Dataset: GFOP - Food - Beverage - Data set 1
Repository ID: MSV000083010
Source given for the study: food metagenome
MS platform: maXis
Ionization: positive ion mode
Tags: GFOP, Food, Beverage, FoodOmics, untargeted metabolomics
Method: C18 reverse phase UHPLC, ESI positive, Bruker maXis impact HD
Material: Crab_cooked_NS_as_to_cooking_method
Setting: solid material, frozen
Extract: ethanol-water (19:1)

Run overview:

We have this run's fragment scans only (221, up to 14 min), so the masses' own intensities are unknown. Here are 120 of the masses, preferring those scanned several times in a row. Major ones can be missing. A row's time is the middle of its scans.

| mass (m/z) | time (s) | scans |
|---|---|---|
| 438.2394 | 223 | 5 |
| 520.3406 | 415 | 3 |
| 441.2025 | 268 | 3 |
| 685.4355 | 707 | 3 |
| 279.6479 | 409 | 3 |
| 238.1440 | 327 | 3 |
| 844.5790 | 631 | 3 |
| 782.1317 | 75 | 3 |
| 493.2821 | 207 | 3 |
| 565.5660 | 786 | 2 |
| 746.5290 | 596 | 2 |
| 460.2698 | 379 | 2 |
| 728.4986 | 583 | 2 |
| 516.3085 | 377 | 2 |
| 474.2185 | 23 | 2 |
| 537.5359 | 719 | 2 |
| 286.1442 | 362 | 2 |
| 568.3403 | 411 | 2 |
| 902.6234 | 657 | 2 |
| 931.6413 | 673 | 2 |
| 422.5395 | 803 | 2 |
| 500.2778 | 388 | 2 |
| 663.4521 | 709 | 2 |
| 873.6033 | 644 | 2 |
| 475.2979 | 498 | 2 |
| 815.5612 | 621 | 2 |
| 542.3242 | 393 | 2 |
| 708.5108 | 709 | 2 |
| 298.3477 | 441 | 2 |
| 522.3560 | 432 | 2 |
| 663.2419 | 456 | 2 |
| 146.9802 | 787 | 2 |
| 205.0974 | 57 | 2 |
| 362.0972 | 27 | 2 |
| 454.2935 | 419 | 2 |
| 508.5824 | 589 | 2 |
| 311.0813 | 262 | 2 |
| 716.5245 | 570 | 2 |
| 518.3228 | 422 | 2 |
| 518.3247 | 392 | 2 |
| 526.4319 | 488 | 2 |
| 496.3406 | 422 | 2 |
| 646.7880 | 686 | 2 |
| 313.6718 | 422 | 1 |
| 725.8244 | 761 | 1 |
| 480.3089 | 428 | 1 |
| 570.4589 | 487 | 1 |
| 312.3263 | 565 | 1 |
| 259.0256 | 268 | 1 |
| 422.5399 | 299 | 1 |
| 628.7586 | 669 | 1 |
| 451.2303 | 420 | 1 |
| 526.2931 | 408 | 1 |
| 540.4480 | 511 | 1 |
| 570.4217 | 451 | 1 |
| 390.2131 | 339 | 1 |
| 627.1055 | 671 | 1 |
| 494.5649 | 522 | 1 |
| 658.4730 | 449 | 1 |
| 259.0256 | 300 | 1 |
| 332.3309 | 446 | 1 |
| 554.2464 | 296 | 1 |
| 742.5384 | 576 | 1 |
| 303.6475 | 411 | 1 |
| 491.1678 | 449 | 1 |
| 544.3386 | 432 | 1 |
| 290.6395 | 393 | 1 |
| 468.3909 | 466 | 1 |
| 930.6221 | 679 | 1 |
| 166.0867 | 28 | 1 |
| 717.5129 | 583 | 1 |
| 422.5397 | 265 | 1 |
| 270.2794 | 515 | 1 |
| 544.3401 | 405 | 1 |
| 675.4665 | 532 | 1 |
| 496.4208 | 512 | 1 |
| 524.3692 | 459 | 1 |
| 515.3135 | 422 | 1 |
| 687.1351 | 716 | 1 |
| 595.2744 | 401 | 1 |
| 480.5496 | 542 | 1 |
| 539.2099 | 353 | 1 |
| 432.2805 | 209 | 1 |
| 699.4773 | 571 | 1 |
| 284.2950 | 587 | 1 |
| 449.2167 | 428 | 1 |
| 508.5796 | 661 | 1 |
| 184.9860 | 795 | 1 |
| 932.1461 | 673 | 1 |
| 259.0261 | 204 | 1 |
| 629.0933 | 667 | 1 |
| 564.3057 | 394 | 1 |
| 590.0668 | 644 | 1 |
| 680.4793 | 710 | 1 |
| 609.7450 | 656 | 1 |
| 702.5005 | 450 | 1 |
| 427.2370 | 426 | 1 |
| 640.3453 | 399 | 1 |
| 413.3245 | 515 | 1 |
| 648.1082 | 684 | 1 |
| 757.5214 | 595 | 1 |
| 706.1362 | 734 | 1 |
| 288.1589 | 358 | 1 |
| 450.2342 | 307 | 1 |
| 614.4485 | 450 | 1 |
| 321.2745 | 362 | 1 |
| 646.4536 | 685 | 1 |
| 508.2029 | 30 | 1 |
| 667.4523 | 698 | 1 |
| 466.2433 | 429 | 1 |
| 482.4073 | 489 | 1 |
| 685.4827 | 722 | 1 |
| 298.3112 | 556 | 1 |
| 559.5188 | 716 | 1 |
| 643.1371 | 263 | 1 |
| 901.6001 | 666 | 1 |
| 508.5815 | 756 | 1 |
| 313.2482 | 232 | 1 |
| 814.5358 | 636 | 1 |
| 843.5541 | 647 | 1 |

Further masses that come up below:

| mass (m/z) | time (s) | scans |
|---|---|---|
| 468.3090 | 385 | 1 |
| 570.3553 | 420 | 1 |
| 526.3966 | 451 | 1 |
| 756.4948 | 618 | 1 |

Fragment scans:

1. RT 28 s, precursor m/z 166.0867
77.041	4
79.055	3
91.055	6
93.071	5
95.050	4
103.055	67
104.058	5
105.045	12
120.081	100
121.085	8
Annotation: C9H11NO2, seen as [M+H]+. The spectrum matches Phenylalanine, c1ccccc1CC(N)C(=O)O (MSI level 2). No standard was run, so an isomer is possible. (Organic acids and derivatives > Carboxylic acids and derivatives).
Fragment ions: 120.081 = C8H10N+ phenylalanine immonium; 103.055 = C8H7+ (CH5NO2 lost); 95.050 = C6H7O+ (C3H5NO lost); 93.071 = C7H9+ (C2H3NO2 lost); 91.055 = C7H7+ benzyl/tropylium; 79.055 = C6H7+ (C3H5NO2 lost)

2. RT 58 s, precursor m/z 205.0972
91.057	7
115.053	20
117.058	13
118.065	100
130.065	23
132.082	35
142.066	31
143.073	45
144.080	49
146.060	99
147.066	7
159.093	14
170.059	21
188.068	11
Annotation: Putatively Tryptophan (C11H12N2O2, [M+H]+): c1cccc2[nH]cc(CC(N)C(=O)O)c12. Belongs to Organoheterocyclic compounds / Indoles and derivatives.
Fragment ions: 159.093 = C10H11N2+ tryptophan immonium; 146.060 = C9H8NO+ (C2H5NO lost); 143.073 = C10H9N+•; 142.066 = C10H8N+ (CH5NO2 lost); 132.082 = C9H10N+ (C2H3NO2 lost); 118.065 = C8H8N+ (C3H5NO2 lost); 117.058 = C8H7N+•

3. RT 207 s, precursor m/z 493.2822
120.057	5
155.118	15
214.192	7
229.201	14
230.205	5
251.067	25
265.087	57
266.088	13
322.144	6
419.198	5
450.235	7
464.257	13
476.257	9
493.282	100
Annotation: Tentatively O=C1C2c3cc(ccc3OC2c2ccc(O)cc2)C2CC(O)=NCCCN1CCCCNCCCN2 or a related isomer (C28H36N4O4, [M+H]+). (p = 0.51).
Fragment ions: 493.282 = C28H37N4O4+ (precursor); 476.257 = C28H34N3O4+ (NH3 lost); 464.257 = C27H34N3O4+ (CH3N lost); 419.198 = C25H27N2O4+ (C3H10N2 lost); 265.087 = C17H13O3+; 214.192 = C11H24N3O+; 155.118 = C8H15N2O+; 120.057 = C6H6N3+
Structure candidates for C28H36N4O4 [M+H]+, most likely first: O=C1C2c3cc(ccc3OC2c2ccc(O)cc2)C2CC(O)=NCCCN1CCCCNCCCN2 0.35; O=C1CC2NCCCNCCCCN(CCCN1)C(=O)C=Cc1ccc(O)c(c1)Oc1ccc2cc1 0.12; O=C1CC2NCCCNCCCCN(CCCN1)C(=O)C1c3c(cccc32)OC1c1ccc(O)cc1 0.11; O=C1CC2NCCCCNCCCN(CCCN1)C(=O)C1c3cc2ccc3OC1c1ccc(O)cc1 0.06; not listed 0.36

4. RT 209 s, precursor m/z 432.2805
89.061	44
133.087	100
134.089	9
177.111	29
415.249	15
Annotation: [M+NH4]+ of C18H38O10, probably Nonaethylene glycol, OCCOCCOCCOCCOCCOCCOCCOCCOCCO. (p = 0.86). Class: Organooxygen compounds.
Fragment ions: 133.087 = C6H13O3+; 89.061 = C4H9O2+
Structure candidates for C18H38O10 [M+NH4]+, most likely first: Nonaethylene glycol, OCCOCCOCCOCCOCCOCCOCCOCCOCCO 0.86; not listed 0.14

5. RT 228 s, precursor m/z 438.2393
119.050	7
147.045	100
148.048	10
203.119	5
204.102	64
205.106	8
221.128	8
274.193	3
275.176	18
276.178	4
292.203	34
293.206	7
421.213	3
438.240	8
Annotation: [M+H]+ of Dicoumaroyl Spermidine (C25H31N3O4); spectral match. O=C(C=Cc1ccc(O)cc1)NCCCCNCCCNC(=O)C=Cc1ccc(O)cc1. Belongs to Benzene and substituted derivatives.
Fragment ions: 438.240 = C25H32N3O4+ (precursor); 421.213 = C25H29N2O4+ (NH3 lost); 292.203 = C16H26N3O2+; 275.176 = C16H23N2O2+; 274.193 = C16H24N3O+; 204.102 = C12H14NO2+; 203.119 = C12H15N2O+; 147.045 = C9H7O2+ coumaroyl acylium; 119.050 = C8H7O+

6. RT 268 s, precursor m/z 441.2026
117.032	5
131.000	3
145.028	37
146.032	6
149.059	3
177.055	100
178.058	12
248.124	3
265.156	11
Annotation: Putatively Diferuloyl putrescine (C24H28N2O6, [M+H]+): COc1cc(C=CC(=O)NCCCCNC(=O)C=Cc2ccc(O)c(OC)c2)ccc1O No standard was run, so an isomer is possible. Belongs to Phenols.
Fragment ions: 265.156 = C14H21N2O3+; 177.055 = C10H9O3+ feruloyl acylium; 145.028 = C9H5O2+

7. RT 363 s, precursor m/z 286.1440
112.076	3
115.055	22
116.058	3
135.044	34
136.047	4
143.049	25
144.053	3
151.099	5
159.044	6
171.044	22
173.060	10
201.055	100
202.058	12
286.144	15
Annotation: [M+H]+, C17H19NO3, O=C(C=CC=Cc1ccc2c(c1)OCO2)N1CCCCC1, Piperine [level 2]. (Alkaloids and derivatives).
Fragment ions: 286.144 = C17H20NO3+ (precursor); 201.055 = C12H9O3+ (C5H11N lost); 173.060 = C11H9O2+; 171.044 = C11H7O2+; 159.044 = C10H7O2+; 143.049 = C10H7O+; 135.044 = C8H7O2+; 115.055 = C9H7+; 112.076 = C6H10NO+

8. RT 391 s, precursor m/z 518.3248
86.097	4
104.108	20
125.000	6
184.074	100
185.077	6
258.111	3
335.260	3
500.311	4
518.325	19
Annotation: lysophosphatidylcholine; LPC 18:3; C26H48NO7P; [M+H]+. The chain is known only by its carbons and double bonds.
Fragment ions: 518.325 = C26H49NO7P+ (precursor); 184.074 = C5H15NO4P+; 125.000 = C2H6O4P+; 104.108 = C5H14NO+

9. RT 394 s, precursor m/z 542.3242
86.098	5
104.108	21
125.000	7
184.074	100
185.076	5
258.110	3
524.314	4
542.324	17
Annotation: Lipid: LPC 20:5 (C28H48NO7P, [M+H]+).
Fragment ions: 542.324 = C28H49NO7P+ (precursor); 184.074 = C5H15NO4P+; 125.000 = C2H6O4P+; 104.108 = C5H14NO+; 86.098 = C5H12N+

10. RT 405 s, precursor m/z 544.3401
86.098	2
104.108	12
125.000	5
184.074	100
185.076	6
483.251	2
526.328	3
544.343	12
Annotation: Level 3: LPC 20:4 | C28H50NO7P | [M+H]+.
Fragment ions: 544.343 = C28H51NO7P+ (precursor); 184.074 = C5H15NO4P+; 125.000 = C2H6O4P+; 104.108 = C5H14NO+

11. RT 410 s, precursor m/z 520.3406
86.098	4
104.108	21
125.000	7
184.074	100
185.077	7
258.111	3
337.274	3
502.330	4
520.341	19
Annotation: LPC 18:2, C26H50NO7P, [M+H]+; lysophosphatidylcholine by its class-specific fragments.
Fragment ions: 520.341 = C26H51NO7P+ (precursor); 502.330 = C26H49NO6P+ (H2O lost); 184.074 = C5H15NO4P+; 125.000 = C2H6O4P+; 104.108 = C5H14NO+

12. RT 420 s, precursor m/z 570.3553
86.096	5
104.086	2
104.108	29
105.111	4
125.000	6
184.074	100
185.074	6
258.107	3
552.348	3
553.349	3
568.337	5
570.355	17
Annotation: Level 3: LPC 22:5 | C30H52NO7P | [M+H]+. Double-bond position and branching are not determined.
Fragment ions: 570.355 = C30H53NO7P+ (precursor); 184.074 = C5H15NO4P+; 125.000 = C2H6O4P+; 104.108 = C5H14NO+; 86.096 = C5H12N+

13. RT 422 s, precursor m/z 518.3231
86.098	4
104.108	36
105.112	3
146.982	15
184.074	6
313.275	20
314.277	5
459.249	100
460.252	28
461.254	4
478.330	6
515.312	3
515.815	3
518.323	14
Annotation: Level 3: C24H50NO7P | [M+Na]+ | LPC 16:0 or isomer. Class: lysophosphatidylcholine.
Fragment ions: 518.323 = C24H50NNaO7P+ (precursor); 459.249 = C21H41NaO7P+ (C3H9N lost); 313.275 = C19H37O3+; 146.982 = C2H5NaO4P+; 104.108 = C5H14NO+

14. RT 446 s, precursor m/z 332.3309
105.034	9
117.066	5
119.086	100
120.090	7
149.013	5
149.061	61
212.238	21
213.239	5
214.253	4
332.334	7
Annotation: [M]+ of C23H42N; probably dodecyl-[(4-ethylphenyl)methyl]-dimethylazanium, CCCCCCCCCCCC[N+](C)(C)Cc1ccc(CC)cc1 or a near isomer. (p = 0.75). Class: Benzene and substituted derivatives.
Fragment ions: 332.334 = C23H42N+ (precursor); 214.253 = C14H32N+; 212.238 = C14H30N+; 119.086 = C9H11+

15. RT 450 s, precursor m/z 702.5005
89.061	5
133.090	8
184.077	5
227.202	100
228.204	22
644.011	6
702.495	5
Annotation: [M+NH4]+ of C34H68O13; probably CCCCCCCCCCCC(=O)OCCOCCOCCOCCOCCOCCOCCOCCOCCOCCOCCO or a near isomer. (p = 0.74). Class: Fatty Acyls.
Fragment ions: 227.202 = C14H27O2+; 184.077 = C12H10NO+; 89.061 = C4H9O2+

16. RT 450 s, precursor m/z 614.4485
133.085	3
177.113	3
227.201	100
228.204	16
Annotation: [M+NH4]+ of C30H60O11; probably CCCCCCCCCCCC(=O)OCCOCCOCCOCCOCCOCCOCCOCCOCCO or a near isomer. (p = 0.72). Class: Fatty Acyls.
Fragment ions: 227.201 = C14H27O2+

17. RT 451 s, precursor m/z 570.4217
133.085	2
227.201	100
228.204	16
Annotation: [M+NH4]+ of C28H56O10; probably CCCCCCCCCCCC(=O)OCCOCCOCCOCCOCCOCCOCCOCCO or a near isomer. (p = 0.76). Class: Fatty Acyls.
Fragment ions: 227.201 = C14H27O2+

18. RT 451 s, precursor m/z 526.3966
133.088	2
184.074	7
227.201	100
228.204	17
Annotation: [M+NH4]+ of C26H52O9; probably CCCCCCCCCCCC(=O)OCCOCCOCCOCCOCCOCCOCCO or a near isomer. (p = 0.73). Class: Fatty Acyls.
Fragment ions: 227.201 = C14H27O2+

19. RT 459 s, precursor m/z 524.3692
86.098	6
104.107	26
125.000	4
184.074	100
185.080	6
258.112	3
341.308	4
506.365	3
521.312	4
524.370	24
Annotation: Fragments are those of a lysophosphatidylcholine. Mass fits LPC 18:0, C26H54NO7P, as [M+H]+. Branching and the place of the chain on the backbone are not determined.
Fragment ions: 524.370 = C26H55NO7P+ (precursor); 184.074 = C5H15NO4P+; 104.107 = C5H14NO+

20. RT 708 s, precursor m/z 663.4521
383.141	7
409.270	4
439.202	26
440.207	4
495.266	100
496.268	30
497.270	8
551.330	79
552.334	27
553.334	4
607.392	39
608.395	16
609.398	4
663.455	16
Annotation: [M+H]+, C42H63O4P, CC(C)(C)c1ccc(OP(=O)(Oc2ccc(C(C)(C)C)cc2C(C)(C)C)Oc2ccc(C(C)(C)C)cc2C(C)(C)C)c(C(C)(C)C)c1, Tris(2,4-di-tert-butylphenyl)phosphate [level 2]. (Organic phosphoric acids and derivatives).
Fragment ions: 663.455 = C42H64O4P+ (precursor); 551.330 = C34H48O4P+; 383.141 = C22H24O4P+

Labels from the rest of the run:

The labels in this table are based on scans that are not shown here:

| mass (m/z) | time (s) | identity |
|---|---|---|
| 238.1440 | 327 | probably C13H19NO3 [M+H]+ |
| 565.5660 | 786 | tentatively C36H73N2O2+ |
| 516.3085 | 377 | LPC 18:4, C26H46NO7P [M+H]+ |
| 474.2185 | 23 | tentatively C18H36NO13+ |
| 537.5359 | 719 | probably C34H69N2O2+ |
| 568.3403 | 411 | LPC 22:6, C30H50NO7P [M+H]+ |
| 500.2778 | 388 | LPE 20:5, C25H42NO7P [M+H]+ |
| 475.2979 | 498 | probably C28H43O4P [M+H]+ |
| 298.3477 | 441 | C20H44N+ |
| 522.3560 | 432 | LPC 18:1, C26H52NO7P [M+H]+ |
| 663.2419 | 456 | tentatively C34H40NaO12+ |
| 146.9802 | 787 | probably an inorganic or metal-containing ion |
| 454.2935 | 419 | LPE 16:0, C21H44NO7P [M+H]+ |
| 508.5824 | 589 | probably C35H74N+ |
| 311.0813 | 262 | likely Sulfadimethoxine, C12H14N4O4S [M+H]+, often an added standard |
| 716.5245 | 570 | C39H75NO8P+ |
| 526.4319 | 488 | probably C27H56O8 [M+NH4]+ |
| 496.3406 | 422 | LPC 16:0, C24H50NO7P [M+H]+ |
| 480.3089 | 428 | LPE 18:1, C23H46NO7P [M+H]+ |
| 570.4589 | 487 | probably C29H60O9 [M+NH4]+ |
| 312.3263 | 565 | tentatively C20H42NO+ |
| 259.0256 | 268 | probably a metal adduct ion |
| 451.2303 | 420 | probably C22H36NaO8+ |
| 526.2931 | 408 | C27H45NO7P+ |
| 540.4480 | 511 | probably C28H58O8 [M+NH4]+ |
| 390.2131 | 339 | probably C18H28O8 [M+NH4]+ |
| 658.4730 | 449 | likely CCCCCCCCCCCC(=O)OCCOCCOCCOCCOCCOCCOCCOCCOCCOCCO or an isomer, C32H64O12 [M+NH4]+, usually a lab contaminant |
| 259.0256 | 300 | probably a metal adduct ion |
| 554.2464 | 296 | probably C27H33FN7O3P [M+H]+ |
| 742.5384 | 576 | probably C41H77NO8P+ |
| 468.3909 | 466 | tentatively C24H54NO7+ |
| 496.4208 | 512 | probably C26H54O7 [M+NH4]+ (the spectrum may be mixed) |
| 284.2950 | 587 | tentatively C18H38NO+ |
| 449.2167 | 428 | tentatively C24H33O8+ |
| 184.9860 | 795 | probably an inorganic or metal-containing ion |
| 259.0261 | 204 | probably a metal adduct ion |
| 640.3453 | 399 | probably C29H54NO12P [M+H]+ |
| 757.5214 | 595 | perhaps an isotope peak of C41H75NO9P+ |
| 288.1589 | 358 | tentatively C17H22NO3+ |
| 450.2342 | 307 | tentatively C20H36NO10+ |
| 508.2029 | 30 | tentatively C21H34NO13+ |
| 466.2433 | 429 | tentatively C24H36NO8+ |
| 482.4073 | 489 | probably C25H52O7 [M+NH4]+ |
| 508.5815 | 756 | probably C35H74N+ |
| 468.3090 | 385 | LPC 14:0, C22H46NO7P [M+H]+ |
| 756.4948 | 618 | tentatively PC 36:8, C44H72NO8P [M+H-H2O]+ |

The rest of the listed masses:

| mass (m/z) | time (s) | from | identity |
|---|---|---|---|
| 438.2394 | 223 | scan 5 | putatively Dicoumaroyl Spermidine, C25H31N3O4 [M+H]+ |
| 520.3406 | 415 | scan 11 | LPC 18:2, C26H50NO7P [M+H]+ |
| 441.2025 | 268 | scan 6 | putatively Diferuloyl putrescine, C24H28N2O6 [M+H]+ |
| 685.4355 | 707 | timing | probably [M+Na]+ of the molecule that gives 663.4521 (putatively Tris(2,4-di-tert-butylphenyl)phosphate), usually a lab contaminant |
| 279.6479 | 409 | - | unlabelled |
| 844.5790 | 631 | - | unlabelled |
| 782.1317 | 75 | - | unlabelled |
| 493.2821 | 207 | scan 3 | tentatively O=C1C2c3cc(ccc3OC2c2ccc(O)cc2)C2CC(O)=NCCCN1CCCCNCCCN2 or an isomer, C28H36N4O4 [M+H]+ |
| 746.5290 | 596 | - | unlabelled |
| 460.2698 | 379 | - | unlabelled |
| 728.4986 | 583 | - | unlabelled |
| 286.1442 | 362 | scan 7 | putatively Piperine, C17H19NO3 [M+H]+ |
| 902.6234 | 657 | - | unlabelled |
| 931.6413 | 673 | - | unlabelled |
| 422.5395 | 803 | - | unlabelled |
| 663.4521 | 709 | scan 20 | putatively Tris(2,4-di-tert-butylphenyl)phosphate, C42H63O4P [M+H]+, usually a lab contaminant |
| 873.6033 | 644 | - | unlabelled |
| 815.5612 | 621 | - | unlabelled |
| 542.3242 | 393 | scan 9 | LPC 20:5, C28H48NO7P [M+H]+ |
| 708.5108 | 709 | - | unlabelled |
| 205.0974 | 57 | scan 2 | putatively Tryptophan, C11H12N2O2 [M+H]+ |
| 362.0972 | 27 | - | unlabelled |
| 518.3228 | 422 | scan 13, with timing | probably [M+Na]+ of the molecule that gives 496.3406 (LPC 16:0) |
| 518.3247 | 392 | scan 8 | LPC 18:3, C26H48NO7P [M+H]+ |
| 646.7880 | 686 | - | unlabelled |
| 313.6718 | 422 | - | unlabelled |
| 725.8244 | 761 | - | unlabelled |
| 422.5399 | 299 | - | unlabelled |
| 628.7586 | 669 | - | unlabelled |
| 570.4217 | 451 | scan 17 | likely CCCCCCCCCCCC(=O)OCCOCCOCCOCCOCCOCCOCCOCCO or an isomer, C28H56O10 [M+NH4]+, usually a lab contaminant |
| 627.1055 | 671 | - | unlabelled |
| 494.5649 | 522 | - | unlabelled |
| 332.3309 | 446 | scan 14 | likely dodecyl-[(4-ethylphenyl)methyl]-dimethylazanium or an isomer, C23H42N [M]+, usually a lab contaminant |
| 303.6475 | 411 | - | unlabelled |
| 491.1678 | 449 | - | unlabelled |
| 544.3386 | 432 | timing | probably [M+Na]+ of the molecule that gives 522.3560 (LPC 18:1) |
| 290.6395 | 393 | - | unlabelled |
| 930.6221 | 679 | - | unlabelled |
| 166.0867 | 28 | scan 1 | putatively Phenylalanine, C9H11NO2 [M+H]+ |
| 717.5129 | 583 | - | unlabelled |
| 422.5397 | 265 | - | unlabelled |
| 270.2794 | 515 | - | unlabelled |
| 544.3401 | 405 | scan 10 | LPC 20:4, C28H50NO7P [M+H]+ |
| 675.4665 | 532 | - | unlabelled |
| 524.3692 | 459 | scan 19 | LPC 18:0, C26H54NO7P [M+H]+ |
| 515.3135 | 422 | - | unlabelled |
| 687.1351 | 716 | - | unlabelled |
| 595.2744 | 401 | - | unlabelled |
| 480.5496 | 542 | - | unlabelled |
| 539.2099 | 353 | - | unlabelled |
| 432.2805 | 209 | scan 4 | likely Nonaethylene glycol, C18H38O10 [M+NH4]+, usually a lab contaminant |
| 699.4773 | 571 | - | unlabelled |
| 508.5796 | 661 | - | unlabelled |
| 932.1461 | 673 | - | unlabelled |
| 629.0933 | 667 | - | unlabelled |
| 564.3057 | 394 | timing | probably [M+Na]+ of the molecule that gives 542.3242 (LPC 20:5) |
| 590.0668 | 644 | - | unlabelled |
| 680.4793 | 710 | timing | probably [M+NH4]+ of the molecule that gives 663.4521 (putatively Tris(2,4-di-tert-butylphenyl)phosphate), usually a lab contaminant |
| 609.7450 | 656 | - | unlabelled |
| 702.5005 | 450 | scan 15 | likely CCCCCCCCCCCC(=O)OCCOCCOCCOCCOCCOCCOCCOCCOCCOCCOCCO or an isomer, C34H68O13 [M+NH4]+, usually a lab contaminant |
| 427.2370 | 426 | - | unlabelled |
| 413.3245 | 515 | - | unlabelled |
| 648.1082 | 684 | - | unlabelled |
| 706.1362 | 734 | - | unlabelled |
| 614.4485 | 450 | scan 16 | likely CCCCCCCCCCCC(=O)OCCOCCOCCOCCOCCOCCOCCOCCOCCO or an isomer, C30H60O11 [M+NH4]+, usually a lab contaminant |
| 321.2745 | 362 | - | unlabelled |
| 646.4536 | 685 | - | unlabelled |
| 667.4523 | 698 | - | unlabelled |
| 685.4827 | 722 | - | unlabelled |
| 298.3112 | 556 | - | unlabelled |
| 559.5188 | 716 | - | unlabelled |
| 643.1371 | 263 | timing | probably [2M+Na]+ of the molecule that gives 311.0813 (likely Sulfadimethoxine), often an added standard |
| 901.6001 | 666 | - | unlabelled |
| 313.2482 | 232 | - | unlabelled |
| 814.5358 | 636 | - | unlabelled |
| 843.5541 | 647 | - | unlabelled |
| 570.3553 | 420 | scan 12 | LPC 22:5, C30H52NO7P [M+H]+ |
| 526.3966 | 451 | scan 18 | likely CCCCCCCCCCCC(=O)OCCOCCOCCOCCOCCOCCOCCO or an isomer, C26H52O9 [M+NH4]+, usually a lab contaminant |

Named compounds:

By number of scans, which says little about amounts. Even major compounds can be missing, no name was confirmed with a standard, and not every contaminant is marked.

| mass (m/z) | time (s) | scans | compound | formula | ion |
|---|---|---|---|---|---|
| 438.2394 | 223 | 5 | putatively Dicoumaroyl Spermidine | C25H31N3O4 | [M+H]+ |
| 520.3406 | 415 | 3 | LPC 18:2 | C26H50NO7P | [M+H]+ |
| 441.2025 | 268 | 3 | putatively Diferuloyl putrescine | C24H28N2O6 | [M+H]+ |
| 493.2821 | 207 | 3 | tentatively O=C1C2c3cc(ccc3OC2c2ccc(O)cc2)C2CC(O)=NCCCN1CCCCNCCCN2 or an isomer | C28H36N4O4 | [M+H]+ |
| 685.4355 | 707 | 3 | putatively Tris(2,4-di-tert-butylphenyl)phosphate, usually a lab contaminant | C42H63O4P | probably [M+Na]+ |
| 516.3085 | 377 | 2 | LPC 18:4 | C26H46NO7P | [M+H]+ |
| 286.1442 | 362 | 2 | putatively Piperine | C17H19NO3 | [M+H]+ |
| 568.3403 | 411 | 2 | LPC 22:6 | C30H50NO7P | [M+H]+ |
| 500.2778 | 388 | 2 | LPE 20:5 | C25H42NO7P | [M+H]+ |
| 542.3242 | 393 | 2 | LPC 20:5 | C28H48NO7P | [M+H]+ |
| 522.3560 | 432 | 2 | LPC 18:1 | C26H52NO7P | [M+H]+ |
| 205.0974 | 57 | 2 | putatively Tryptophan | C11H12N2O2 | [M+H]+ |
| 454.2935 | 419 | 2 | LPE 16:0 | C21H44NO7P | [M+H]+ |
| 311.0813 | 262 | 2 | likely Sulfadimethoxine, often an added standard | C12H14N4O4S | [M+H]+ |
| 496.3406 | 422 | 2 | LPC 16:0 | C24H50NO7P | [M+H]+ |
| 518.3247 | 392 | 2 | LPC 18:3 | C26H48NO7P | [M+H]+ |
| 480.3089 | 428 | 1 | LPE 18:1 | C23H46NO7P | [M+H]+ |
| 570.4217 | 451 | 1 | likely CCCCCCCCCCCC(=O)OCCOCCOCCOCCOCCOCCOCCOCCO or an isomer, usually a lab contaminant | C28H56O10 | [M+NH4]+ |
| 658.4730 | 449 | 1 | likely CCCCCCCCCCCC(=O)OCCOCCOCCOCCOCCOCCOCCOCCOCCOCCO or an isomer, usually a lab contaminant | C32H64O12 | [M+NH4]+ |
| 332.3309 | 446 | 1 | likely dodecyl-[(4-ethylphenyl)methyl]-dimethylazanium or an isomer, usually a lab contaminant | C23H42N | [M]+ |
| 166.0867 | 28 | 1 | putatively Phenylalanine | C9H11NO2 | [M+H]+ |
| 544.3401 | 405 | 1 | LPC 20:4 | C28H50NO7P | [M+H]+ |
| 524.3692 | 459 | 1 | LPC 18:0 | C26H54NO7P | [M+H]+ |
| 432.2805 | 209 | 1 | likely Nonaethylene glycol, usually a lab contaminant | C18H38O10 | [M+NH4]+ |
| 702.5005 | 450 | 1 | likely CCCCCCCCCCCC(=O)OCCOCCOCCOCCOCCOCCOCCOCCOCCOCCOCCO or an isomer, usually a lab contaminant | C34H68O13 | [M+NH4]+ |
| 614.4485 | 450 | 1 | likely CCCCCCCCCCCC(=O)OCCOCCOCCOCCOCCOCCOCCOCCOCCO or an isomer, usually a lab contaminant | C30H60O11 | [M+NH4]+ |
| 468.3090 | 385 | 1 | LPC 14:0 | C22H46NO7P | [M+H]+ |
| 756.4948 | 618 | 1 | tentatively PC 36:8 | C44H72NO8P | [M+H-H2O]+ |
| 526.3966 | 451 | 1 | likely CCCCCCCCCCCC(=O)OCCOCCOCCOCCOCCOCCOCCO or an isomer, usually a lab contaminant | C26H52O9 | [M+NH4]+ |
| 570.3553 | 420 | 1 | LPC 22:5 | C30H52NO7P | [M+H]+ |